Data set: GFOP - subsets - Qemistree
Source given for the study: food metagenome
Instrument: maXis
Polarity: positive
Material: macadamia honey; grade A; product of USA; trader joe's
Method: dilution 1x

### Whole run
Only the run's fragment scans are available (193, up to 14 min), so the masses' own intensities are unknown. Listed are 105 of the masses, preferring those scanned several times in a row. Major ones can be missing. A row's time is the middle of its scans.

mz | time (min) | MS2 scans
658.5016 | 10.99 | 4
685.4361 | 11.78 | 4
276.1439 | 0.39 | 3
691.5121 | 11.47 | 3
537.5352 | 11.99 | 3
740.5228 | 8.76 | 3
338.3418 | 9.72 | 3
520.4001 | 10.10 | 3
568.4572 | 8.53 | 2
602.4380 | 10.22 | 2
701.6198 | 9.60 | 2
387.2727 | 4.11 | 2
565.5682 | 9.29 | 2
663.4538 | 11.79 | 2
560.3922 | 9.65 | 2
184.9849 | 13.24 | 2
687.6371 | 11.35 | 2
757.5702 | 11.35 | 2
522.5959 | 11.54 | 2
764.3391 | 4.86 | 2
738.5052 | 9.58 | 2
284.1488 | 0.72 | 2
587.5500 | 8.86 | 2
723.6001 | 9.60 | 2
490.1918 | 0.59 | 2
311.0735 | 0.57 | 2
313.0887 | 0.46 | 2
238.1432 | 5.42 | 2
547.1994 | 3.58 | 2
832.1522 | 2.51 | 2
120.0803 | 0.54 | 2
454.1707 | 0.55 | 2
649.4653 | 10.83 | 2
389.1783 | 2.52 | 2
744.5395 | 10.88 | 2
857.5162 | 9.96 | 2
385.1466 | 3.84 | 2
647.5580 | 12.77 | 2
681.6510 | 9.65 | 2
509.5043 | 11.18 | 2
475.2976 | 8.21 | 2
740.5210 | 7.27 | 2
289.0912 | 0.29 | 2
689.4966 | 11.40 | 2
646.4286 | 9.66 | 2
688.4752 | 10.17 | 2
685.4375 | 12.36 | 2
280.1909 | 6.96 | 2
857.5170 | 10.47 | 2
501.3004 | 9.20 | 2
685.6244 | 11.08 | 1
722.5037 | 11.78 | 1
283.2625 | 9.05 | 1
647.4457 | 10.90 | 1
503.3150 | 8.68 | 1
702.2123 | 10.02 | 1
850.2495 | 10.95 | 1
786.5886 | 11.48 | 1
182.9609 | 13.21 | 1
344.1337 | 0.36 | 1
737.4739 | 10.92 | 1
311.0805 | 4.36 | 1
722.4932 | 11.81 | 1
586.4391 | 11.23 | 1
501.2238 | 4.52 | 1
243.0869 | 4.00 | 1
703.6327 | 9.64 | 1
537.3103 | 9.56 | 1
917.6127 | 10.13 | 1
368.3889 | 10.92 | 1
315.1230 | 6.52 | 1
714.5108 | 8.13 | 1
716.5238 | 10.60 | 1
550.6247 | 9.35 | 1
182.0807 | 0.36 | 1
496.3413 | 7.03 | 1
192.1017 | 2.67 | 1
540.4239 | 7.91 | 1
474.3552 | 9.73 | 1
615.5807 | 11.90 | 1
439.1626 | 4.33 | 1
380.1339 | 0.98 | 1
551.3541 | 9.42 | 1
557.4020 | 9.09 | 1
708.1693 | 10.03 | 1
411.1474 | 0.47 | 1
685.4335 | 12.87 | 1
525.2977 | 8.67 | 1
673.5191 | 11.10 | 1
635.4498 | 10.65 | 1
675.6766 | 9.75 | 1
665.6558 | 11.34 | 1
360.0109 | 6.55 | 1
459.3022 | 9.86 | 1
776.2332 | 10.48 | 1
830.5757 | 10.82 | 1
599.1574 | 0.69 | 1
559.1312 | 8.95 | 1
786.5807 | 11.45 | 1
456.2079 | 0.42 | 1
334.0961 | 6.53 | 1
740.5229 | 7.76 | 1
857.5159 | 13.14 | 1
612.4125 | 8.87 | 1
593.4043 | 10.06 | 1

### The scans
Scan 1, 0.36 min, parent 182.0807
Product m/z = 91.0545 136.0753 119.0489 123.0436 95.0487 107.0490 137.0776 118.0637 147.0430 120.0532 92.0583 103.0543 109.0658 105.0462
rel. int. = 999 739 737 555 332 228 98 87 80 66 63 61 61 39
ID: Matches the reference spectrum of Tyrosine. Formula C9H11NO3, ion [M+H]+, structure NC(Cc1ccc(O)cc1)C(=O)O. Compound class: Carboxylic acids and derivatives.
Peaks:
  147.0430 C9H7O2+ loss of H2O + NH3
  136.0753 C8H10NO+ tyrosine immonium
  123.0436 C7H7O2+ loss of C2H5NO
  119.0489 C8H7O+ loss of CH5NO2
  107.0490 C7H7O+ hydroxybenzyl
  103.0543 C8H7+ loss of CH5NO3
  95.0487 C6H7O+ (piece *c1ccc(O)cc1)
  91.0545 C7H7+ benzyl/tropylium

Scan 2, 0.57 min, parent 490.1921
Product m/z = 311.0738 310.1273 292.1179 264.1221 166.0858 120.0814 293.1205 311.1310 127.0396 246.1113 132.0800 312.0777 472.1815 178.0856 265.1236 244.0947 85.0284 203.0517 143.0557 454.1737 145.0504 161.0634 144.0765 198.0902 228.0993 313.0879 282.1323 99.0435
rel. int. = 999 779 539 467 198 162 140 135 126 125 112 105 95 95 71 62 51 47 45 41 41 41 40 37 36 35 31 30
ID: Likely formula C21H31NO12 ([M+H]+, ion C21H32NO12+). (p = 0.99).
Peaks:
  472.1815 C21H30NO11+ loss of H2O
  311.0738 C14H15O8+
  310.1273 C15H20NO6+
  292.1179 C15H18NO5+
  264.1221 C14H18NO4+
  246.1113 C14H16NO3+
  178.0856 C10H12NO2+
  166.0858 C9H12NO2+
  145.0504 C6H9O4+
  132.0800 C9H10N+
  127.0396 C6H7O3+
  120.0814 C8H10N+
  85.0284 C4H5O2+
Ranked candidates for C21H31NO12 [M+H]+:
  O=C(O)C(Cc1ccccc1)NCC1(O)OCC(O)C(OC2OC(CO)C(O)C(O)C2O)C1O: 40%
  O=C(O)C(Cc1ccccc1)NCC1(O)OC(CO)C(OC2OC(CO)C(O)C(O)C2O)C1O (in silico): 3%
  something else: 57%

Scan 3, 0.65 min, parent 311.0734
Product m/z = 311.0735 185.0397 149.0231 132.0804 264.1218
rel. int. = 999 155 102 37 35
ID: Likely formula C12H16O8 ([M+Na]+, ion C12H16NaO8+).

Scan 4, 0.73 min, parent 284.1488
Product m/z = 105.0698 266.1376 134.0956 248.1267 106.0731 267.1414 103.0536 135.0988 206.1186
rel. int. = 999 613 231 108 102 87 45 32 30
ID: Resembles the [M+H]+ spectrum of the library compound (OCC(O)C(O)C(O)CNCCc1ccccc1, m/z 256.1543); the precursor differs by +CO. Formula C14H21NO5, [M+H]+. The link is tentative.
Peaks:
  266.1376 C14H20NO4+ loss of H2O
  248.1267 C14H18NO3+ loss of 2 H2O
  134.0956 C9H12N+
  105.0698 C8H9+

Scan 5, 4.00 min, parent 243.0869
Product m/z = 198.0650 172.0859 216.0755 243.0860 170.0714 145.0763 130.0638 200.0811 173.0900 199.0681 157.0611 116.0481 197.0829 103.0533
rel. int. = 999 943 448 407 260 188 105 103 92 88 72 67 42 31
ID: [M+H]+, C12H10N4O2, Cc1cc2nc3[nH]c(=O)[nH]c(=O)c3nc2cc1C, lumichrome [level 2]. Class: Organoheterocyclic compounds > Pteridines and derivatives.
Peaks:
  243.0860 C12H11N4O2+ precursor
  216.0755 C11H10N3O2+ loss of HCN
  200.0811 C11H10N3O+ loss of HNCO
  198.0650 C11H8N3O+ loss of CH3NO
  197.0829 C11H9N4+ loss of CH2O2
  172.0859 C10H10N3+ loss of C2HNO2
  170.0714 C10H8N3+ loss of C2H3NO2
  145.0763 C9H9N2+ loss of C3H2N2O2
  103.0533 C8H7+

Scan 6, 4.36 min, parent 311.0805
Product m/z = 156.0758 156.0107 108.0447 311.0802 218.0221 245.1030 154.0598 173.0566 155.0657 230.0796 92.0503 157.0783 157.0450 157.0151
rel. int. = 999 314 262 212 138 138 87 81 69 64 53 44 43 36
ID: Likely Sulfadimethoxine, COc1cc(NS(=O)(=O)c2ccc(N)cc2)nc(OC)n1 (C12H14N4O4S, [M+H]+). (p = 0.79). Likely class: Benzene and substituted derivatives.
Peaks:
  311.0802 C12H15N4O4S+ precursor
  245.1030 C12H13N4O2+ loss of H2O2S
  218.0221 C6H8N3O4S+ (piece *S(=O)(=O)Nc1cc(OC)nc(OC)n1)
  156.0758 C6H10N3O2+ (piece *Nc1cc(OC)nc(OC)n1)
  156.0107 C6H6NO2S+ (piece *S(=O)(=O)c1ccc(N)cc1)
  154.0598 C6H8N3O2+ (piece *Nc1cc(OC)nc(OC)n1)
  108.0447 C6H6NO+
  92.0503 C6H6N+ (piece *c1ccc(N)cc1)
Ranked candidates for C12H14N4O4S [M+H]+:
  Sulfadimethoxine, COc1cc(NS(=O)(=O)c2ccc(N)cc2)nc(OC)n1: 79%
  sulphamoprine, COc1cc(OC)nc(NS(=O)(=O)c2ccc(N)cc2)n1: 9%
  Sulfadoxine, COc1ncnc(NS(=O)(=O)c2ccc(N)cc2)c1OC: 5%
  something else: 7%

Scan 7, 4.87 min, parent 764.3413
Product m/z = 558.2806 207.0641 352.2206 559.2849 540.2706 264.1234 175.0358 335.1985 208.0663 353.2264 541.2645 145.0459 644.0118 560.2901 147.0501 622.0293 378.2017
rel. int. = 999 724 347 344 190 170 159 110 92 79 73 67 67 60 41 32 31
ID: Likely formula C40H49N3O12 ([M+H]+, ion C40H50N3O12+). (p = 0.92). Likely class: Cinnamic acids and derivatives.
Peaks:
  541.2645 C27H41O11+
  264.1234 C14H18NO4+
  207.0641 C11H11O4+
  175.0358 C5H7N2O5+
Ranked candidates for C40H49N3O12 [M+H]+:
  COc1cc(C=CC(=O)NCCCCN(CCCNC(=O)C=Cc2cc(OC)c(O)c(OC)c2)C(=O)C=Cc2cc(OC)c(O)c(OC)c2)cc(OC)c1O (in silico): 19%
  something else: 81%

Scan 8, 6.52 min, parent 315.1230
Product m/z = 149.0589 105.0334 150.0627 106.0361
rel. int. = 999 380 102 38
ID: Likely Diethylene glycol dibenzoate, O=C(OCCOCCOC(=O)c1ccccc1)c1ccccc1 or a close isomer (C18H18O5, [M+H]+). (p = 0.89).
Peaks:
  149.0589 C9H9O2+
  105.0334 C7H5O+
Ranked candidates for C18H18O5 [M+H]+:
  Diethylene glycol dibenzoate, O=C(OCCOCCOC(=O)c1ccccc1)c1ccccc1: 42%
  something else: 58%

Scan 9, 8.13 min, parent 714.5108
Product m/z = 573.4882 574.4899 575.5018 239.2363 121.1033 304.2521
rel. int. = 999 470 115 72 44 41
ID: Level 3: PE 34:3 | C39H72NO8P | [M+H]+.
Peaks:
  575.5018 C37H67O4+
  573.4882 C37H65O4+
  239.2363 C16H31O+

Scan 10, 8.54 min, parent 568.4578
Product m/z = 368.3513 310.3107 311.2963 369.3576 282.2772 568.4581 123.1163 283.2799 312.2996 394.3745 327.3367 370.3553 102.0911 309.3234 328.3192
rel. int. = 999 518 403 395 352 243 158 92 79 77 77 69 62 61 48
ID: Likely formula C33H61NO6 ([M+H]+, ion C33H62NO6+). (p = 0.81).
Peaks:
  568.4581 C33H62NO6+ precursor
  368.3513 C23H46NO2+
  328.3192 C20H42NO2+
  310.3107 C20H40NO+
  282.2772 C18H36NO+
  123.1163 C9H15+
  102.0911 C5H12NO+
Ranked candidates for C33H61NO6 [M+H]+:
  CCCCCCCCCCCCCCCCCC(=O)OCCN1C(C)(C)CC(OC(=O)CCC(=O)O)CC1(C)C (in silico): 21%
  something else: 79%

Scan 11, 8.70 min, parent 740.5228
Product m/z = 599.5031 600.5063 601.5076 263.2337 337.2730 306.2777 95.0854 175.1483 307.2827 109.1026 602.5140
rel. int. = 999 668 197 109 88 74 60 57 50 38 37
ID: Lipid: PE 36:4 (C41H74NO8P, [M+H]+).
Peaks:
  600.5063 C39H68O4+•
  599.5031 C39H67O4+
  337.2730 C21H37O3+
  306.2777 C20H36NO+
  175.1483 C13H19+
  95.0854 C7H11+

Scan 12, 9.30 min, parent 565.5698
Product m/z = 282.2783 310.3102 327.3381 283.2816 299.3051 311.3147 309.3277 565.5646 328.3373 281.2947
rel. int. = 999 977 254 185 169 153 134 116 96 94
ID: Tentatively N-[2-(hexadecanoylamino)ethyl]octadecanamide, CCCCCCCCCCCCCCCCCC(=O)NCCNC(=O)CCCCCCCCCCCCCCC or a related isomer (C36H72N2O2, [M+H]+). (p = 0.52). Likely class: Fatty Acyls.
Peaks:
  565.5646 C36H73N2O2+ precursor
  327.3381 C20H43N2O+
  310.3102 C20H40NO+
  309.3277 C20H41N2+
  299.3051 C18H39N2O+
  282.2783 C18H36NO+
  281.2947 C18H37N2+
Ranked candidates for C36H72N2O2 [M+H]+:
  N-[2-(hexadecanoylamino)ethyl]octadecanamide, CCCCCCCCCCCCCCCCCC(=O)NCCNC(=O)CCCCCCCCCCCCCCC: 43%
  something else: 57%

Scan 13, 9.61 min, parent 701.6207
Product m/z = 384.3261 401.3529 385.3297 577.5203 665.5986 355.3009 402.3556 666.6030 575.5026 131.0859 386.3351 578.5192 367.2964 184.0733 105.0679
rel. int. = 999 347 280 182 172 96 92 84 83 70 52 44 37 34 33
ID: Likely formula C44H80N2O4 ([M+H]+, ion C44H81N2O4+). (p = 0.77). Likely class: Fatty Acyls.
Peaks:
  665.5986 C44H77N2O2+ loss of 2 H2O
  577.5203 C37H69O4+
  575.5026 C37H67O4+
  401.3529 C26H45N2O+
  384.3261 C26H42NO+
  355.3009 C25H39O+
  131.0859 C10H11+
Ranked candidates for C44H80N2O4 [M+H]+:
  CCCCCCC(O)CCCCCCCCCCC(=O)NCc1cccc(CNC(=O)CCCCCCCCCCC(O)CCCCCC)c1: 14%
  CCCCCCC(O)CCCCCCCCCCC(=O)NCc1ccc(CNC(=O)CCCCCCCCCCC(O)CCCCCC)cc1: 7%
  CCCC(O)CCCCCCCCCCCCCC(=O)NCc1cccc(CNC(=O)CCCCCCCCCCCCCC(O)CCC)c1: 3%
  something else: 76%

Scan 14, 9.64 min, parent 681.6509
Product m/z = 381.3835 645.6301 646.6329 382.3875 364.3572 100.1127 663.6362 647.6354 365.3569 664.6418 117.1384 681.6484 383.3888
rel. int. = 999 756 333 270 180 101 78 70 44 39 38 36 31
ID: Tentatively CCCCCCC(O)CCCCCCCCCCC(=O)NCCCCCCNC(=O)CCCCCCCCCCC(O)CCCCCC or a related isomer (C42H84N2O4, [M+H]+). (p = 0.51). Likely class: Fatty Acyls.
Peaks:
  681.6484 C42H85N2O4+ precursor
  663.6362 C42H83N2O3+ loss of H2O
  645.6301 C42H81N2O2+ loss of 2 H2O
  381.3835 C24H49N2O+
  364.3572 C24H46NO+
  100.1127 C6H14N+

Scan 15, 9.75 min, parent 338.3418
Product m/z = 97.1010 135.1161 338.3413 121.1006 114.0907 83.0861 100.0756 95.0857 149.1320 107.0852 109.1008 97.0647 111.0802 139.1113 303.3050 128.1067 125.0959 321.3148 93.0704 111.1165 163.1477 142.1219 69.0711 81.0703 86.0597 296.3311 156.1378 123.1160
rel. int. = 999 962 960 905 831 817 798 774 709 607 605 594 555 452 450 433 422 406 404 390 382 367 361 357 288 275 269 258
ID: Lipid FA 22:1 amide (C22H43NO, [M+H]+), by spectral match. Belongs to fatty acid amide.
Peaks:
  338.3413 C22H44NO+ precursor
  321.3148 C22H41O+ loss of NH3
  303.3050 C22H39+ loss of H2O + NH3
  163.1477 C12H19+
  156.1378 C9H18NO+
  149.1320 C11H17+
  142.1219 C8H16NO+
  139.1113 C9H15O+
  135.1161 C10H15+
  128.1067 C7H14NO+
  125.0959 C8H13O+
  123.1160 C9H15+
  121.1006 C9H13+
  114.0907 C6H12NO+
  111.1165 C8H15+
  111.0802 C7H11O+
  109.1008 C8H13+
  107.0852 C8H11+
  100.0756 C5H10NO+
  97.1010 C7H13+
  97.0647 C6H9O+
  95.0857 C7H11+
  93.0704 C7H9+
  86.0597 C4H8NO+
  83.0861 C6H11+
  81.0703 C6H9+

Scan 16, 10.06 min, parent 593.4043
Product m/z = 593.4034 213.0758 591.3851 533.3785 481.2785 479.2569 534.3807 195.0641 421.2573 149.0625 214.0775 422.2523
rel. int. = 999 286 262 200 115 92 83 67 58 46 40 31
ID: [M+Na]+ of C32H58O8; best candidate, uncertain: tris(2-ethylhexyl) 2-acetyloxypropane-1,2,3-tricarboxylate, CCCCC(CC)COC(=O)CC(CC(=O)OCC(CC)CCCC)(OC(C)=O)C(=O)OCC(CC)CCCC. (p = 0.57). Likely class: Carboxylic acids and derivatives.
Peaks:
  593.4034 C32H58NaO8+ precursor
  533.3785 C30H54NaO6+ loss of C2H4O2
  481.2785 C24H42NaO8+
  421.2573 C22H38NaO6+
  213.0758 C10H13O5+
  195.0641 C10H11O4+
Ranked candidates for C32H58O8 [M+Na]+:
  tris(2-ethylhexyl) 2-acetyloxypropane-1,2,3-tricarboxylate, CCCCC(CC)COC(=O)CC(CC(=O)OCC(CC)CCCC)(OC(C)=O)C(=O)OCC(CC)CCCC: 57%
  CC(=O)OC(CC(=O)OCCCCCC(C)C)(CC(=O)OCCCCCC(C)C)C(=O)OCCCCCC(C)C: 6%
  something else: 37%

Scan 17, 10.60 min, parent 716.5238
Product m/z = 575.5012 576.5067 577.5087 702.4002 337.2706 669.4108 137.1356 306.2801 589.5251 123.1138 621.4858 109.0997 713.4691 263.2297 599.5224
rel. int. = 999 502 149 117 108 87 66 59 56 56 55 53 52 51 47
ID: Level 3: PE 34:2 | C39H74NO8P | [M+H]+. Sum composition; the individual chains are not resolved.
Peaks:
  621.4858 C34H70O7P+ loss of C5H5NO
  576.5067 C37H68O4+•
  575.5012 C37H67O4+
  306.2801 C20H36NO+

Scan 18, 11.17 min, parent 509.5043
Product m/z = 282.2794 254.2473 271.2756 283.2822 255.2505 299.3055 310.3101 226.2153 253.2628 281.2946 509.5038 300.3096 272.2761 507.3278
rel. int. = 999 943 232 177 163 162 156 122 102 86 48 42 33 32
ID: Tentatively N-[2-(tetradecanoylamino)ethyl]hexadecanamide, CCCCCCCCCCCCCCCC(=O)NCCNC(=O)CCCCCCCCCCCCC or a related isomer (C32H64N2O2, [M+H]+). (p = 0.50). Likely class: Fatty Acyls.
Peaks:
  509.5038 C32H65N2O2+ precursor
  310.3101 C20H40NO+
  299.3055 C18H39N2O+
  282.2794 C18H36NO+
  281.2946 C18H37N2+
  271.2756 C16H35N2O+
  254.2473 C16H32NO+
  253.2628 C16H33N2+
  226.2153 C14H28NO+

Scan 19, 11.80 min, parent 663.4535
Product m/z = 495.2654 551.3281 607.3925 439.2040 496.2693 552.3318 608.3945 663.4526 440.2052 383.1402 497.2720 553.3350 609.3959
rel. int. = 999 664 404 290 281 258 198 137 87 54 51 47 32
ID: Level 2: Tris(2,4-di-tert-butylphenyl)phosphate | C42H63O4P | [M+H]+ | CC(C)(C)c1ccc(OP(=O)(Oc2ccc(C(C)(C)C)cc2C(C)(C)C)Oc2ccc(C(C)(C)C)cc2C(C)(C)C)c(C(C)(C)C)c1. Class: Organic acids and derivatives / Organic phosphoric acids and derivatives.
Peaks:
  663.4526 C42H64O4P+ precursor
  607.3925 C38H56O4P+ loss of C4H8
  551.3281 C34H48O4P+
  495.2654 C30H40O4P+
  439.2040 C26H32O4P+
  383.1402 C22H24O4P+

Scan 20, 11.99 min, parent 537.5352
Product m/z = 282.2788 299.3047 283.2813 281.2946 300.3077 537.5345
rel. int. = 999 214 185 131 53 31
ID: Tentatively N-[2-(hexadecanoylamino)ethyl]hexadecanamide, CCCCCCCCCCCCCCCC(=O)NCCNC(=O)CCCCCCCCCCCCCCC or a related isomer (C34H68N2O2, [M+H]+). (p = 0.68). Likely class: Fatty Acyls.
Peaks:
  537.5345 C34H69N2O2+ precursor
  299.3047 C18H39N2O+
  282.2788 C18H36NO+
  281.2946 C18H37N2+

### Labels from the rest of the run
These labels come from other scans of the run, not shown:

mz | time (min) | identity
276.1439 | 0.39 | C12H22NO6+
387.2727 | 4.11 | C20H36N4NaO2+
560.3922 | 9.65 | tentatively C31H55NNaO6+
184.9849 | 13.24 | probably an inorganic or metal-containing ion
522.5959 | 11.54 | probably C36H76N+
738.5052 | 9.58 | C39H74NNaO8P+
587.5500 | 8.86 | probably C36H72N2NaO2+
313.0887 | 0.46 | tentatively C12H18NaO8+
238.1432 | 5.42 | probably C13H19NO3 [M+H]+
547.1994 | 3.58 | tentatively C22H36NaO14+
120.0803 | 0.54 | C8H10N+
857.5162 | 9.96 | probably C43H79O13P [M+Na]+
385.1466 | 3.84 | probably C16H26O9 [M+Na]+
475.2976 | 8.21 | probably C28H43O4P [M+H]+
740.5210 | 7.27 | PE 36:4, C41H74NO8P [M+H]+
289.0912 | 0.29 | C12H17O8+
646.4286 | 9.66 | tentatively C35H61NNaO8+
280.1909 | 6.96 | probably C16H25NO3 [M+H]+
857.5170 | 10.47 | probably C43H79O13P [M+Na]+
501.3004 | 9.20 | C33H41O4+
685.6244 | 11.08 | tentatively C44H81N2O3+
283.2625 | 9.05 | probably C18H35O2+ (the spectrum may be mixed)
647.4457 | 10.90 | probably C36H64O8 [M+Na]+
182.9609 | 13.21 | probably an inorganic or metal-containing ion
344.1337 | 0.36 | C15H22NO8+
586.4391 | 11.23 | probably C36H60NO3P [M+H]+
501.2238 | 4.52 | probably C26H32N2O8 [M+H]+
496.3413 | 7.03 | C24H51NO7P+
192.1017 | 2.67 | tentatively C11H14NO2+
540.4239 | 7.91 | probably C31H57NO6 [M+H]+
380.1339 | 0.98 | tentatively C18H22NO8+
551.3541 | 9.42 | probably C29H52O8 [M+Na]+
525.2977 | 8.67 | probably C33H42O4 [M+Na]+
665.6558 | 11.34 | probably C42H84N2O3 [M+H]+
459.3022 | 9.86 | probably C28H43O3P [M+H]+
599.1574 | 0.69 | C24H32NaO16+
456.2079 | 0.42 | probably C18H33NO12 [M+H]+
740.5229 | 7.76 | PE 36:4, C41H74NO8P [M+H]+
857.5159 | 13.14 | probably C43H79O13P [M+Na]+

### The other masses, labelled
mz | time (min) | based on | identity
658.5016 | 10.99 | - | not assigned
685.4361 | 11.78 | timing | probably [M+Na]+ of the molecule that gives 663.4538 (putatively Tris(2,4-di-tert-butylphenyl)phosphate), usually a lab contaminant
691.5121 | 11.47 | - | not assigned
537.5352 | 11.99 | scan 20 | tentatively N-[2-(hexadecanoylamino)ethyl]hexadecanamide or an isomer, C34H68N2O2 [M+H]+, usually a lab contaminant
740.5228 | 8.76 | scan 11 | PE 36:4, C41H74NO8P [M+H]+
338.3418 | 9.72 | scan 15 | putatively FA 22:1 amide, C22H43NO [M+H]+, usually a lab contaminant
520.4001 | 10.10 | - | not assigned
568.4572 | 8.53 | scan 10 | probably C33H61NO6 [M+H]+
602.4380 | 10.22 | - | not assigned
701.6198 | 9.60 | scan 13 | probably C44H80N2O4 [M+H]+
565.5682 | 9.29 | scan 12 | tentatively N-[2-(hexadecanoylamino)ethyl]octadecanamide or an isomer, C36H72N2O2 [M+H]+, usually a lab contaminant
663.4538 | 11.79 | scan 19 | putatively Tris(2,4-di-tert-butylphenyl)phosphate, C42H63O4P [M+H]+, usually a lab contaminant
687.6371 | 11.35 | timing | probably [M+Na]+ of the molecule that gives 665.6558 (C42H84N2O3)
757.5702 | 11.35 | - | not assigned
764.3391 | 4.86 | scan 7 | probably C40H49N3O12 [M+H]+
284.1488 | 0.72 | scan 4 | probably C14H21NO5 [M+H]+
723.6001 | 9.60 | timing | probably [M+Na]+ of the molecule that gives 701.6198 (C44H80N2O4)
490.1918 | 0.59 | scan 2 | probably C21H31NO12 [M+H]+
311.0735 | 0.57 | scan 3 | probably C12H16O8 [M+Na]+
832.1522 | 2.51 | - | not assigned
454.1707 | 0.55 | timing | probably [M+H-2H2O]+ of the molecule that gives 490.1918 (C21H31NO12)
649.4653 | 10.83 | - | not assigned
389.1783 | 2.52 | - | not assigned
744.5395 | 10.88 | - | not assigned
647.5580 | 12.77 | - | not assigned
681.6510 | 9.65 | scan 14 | tentatively CCCCCCC(O)CCCCCCCCCCC(=O)NCCCCCCNC(=O)CCCCCCCCCCC(O)CCCCCC or an isomer, C42H84N2O4 [M+H]+, usually a lab contaminant
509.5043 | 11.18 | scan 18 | tentatively N-[2-(tetradecanoylamino)ethyl]hexadecanamide or an isomer, C32H64N2O2 [M+H]+, usually a lab contaminant
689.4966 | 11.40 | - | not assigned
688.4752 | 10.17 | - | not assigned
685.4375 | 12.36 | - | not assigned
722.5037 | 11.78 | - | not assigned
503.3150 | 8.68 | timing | probably [M+H]+ of the molecule that gives 525.2977 (C33H42O4)
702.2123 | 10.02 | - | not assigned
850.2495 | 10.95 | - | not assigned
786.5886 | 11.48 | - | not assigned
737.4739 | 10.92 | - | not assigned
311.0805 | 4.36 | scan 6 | likely Sulfadimethoxine, C12H14N4O4S [M+H]+, often an added standard
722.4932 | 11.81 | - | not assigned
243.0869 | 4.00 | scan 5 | putatively lumichrome, C12H10N4O2 [M+H]+
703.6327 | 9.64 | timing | probably [M+Na]+ of the molecule that gives 681.6510 (C42H84N2O4), usually a lab contaminant
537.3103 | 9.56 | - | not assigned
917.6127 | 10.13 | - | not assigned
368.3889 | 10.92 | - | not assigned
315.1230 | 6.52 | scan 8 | likely Diethylene glycol dibenzoate or an isomer, C18H18O5 [M+H]+, usually a lab contaminant
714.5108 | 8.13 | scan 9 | PE 34:3, C39H72NO8P [M+H]+
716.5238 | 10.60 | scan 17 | PE 34:2, C39H74NO8P [M+H]+
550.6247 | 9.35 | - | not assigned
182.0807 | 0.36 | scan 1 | putatively Tyrosine, C9H11NO3 [M+H]+
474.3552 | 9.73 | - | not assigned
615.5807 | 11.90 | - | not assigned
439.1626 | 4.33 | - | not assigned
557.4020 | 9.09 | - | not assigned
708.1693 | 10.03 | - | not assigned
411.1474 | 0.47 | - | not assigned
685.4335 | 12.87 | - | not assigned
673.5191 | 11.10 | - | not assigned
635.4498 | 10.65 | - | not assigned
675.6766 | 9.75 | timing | probably [2M+H]+ of the molecule that gives 338.3418 (putatively FA 22:1 amide), usually a lab contaminant
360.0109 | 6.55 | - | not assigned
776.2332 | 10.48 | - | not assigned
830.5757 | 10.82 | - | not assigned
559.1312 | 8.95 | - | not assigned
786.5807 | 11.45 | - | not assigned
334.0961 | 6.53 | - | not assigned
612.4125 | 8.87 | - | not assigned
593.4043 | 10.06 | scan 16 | tentatively tris(2-ethylhexyl) 2-acetyloxypropane-1,2,3-tricarboxylate, C32H58O8 [M+Na]+, usually a lab contaminant

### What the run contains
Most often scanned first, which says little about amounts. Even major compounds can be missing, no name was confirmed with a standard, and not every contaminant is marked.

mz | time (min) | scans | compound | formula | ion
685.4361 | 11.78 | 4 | putatively Tris(2,4-di-tert-butylphenyl)phosphate, usually a lab contaminant | C42H63O4P | probably [M+Na]+
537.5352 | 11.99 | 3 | tentatively N-[2-(hexadecanoylamino)ethyl]hexadecanamide or an isomer, usually a lab contaminant | C34H68N2O2 | [M+H]+
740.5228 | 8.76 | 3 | PE 36:4 | C41H74NO8P | [M+H]+
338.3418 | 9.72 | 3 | putatively FA 22:1 amide, usually a lab contaminant | C22H43NO | [M+H]+
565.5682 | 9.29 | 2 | tentatively N-[2-(hexadecanoylamino)ethyl]octadecanamide or an isomer, usually a lab contaminant | C36H72N2O2 | [M+H]+
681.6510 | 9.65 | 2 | tentatively CCCCCCC(O)CCCCCCCCCCC(=O)NCCCCCCNC(=O)CCCCCCCCCCC(O)CCCCCC or an isomer, usually a lab contaminant | C42H84N2O4 | [M+H]+
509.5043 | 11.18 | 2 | tentatively N-[2-(tetradecanoylamino)ethyl]hexadecanamide or an isomer, usually a lab contaminant | C32H64N2O2 | [M+H]+
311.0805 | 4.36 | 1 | likely Sulfadimethoxine, often an added standard | C12H14N4O4S | [M+H]+
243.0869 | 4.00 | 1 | putatively lumichrome | C12H10N4O2 | [M+H]+
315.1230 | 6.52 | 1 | likely Diethylene glycol dibenzoate or an isomer, usually a lab contaminant | C18H18O5 | [M+H]+
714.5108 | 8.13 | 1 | PE 34:3 | C39H72NO8P | [M+H]+
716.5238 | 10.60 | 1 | PE 34:2 | C39H74NO8P | [M+H]+
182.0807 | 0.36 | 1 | putatively Tyrosine | C9H11NO3 | [M+H]+
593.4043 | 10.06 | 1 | tentatively tris(2-ethylhexyl) 2-acetyloxypropane-1,2,3-tricarboxylate, usually a lab contaminant | C32H58O8 | [M+Na]+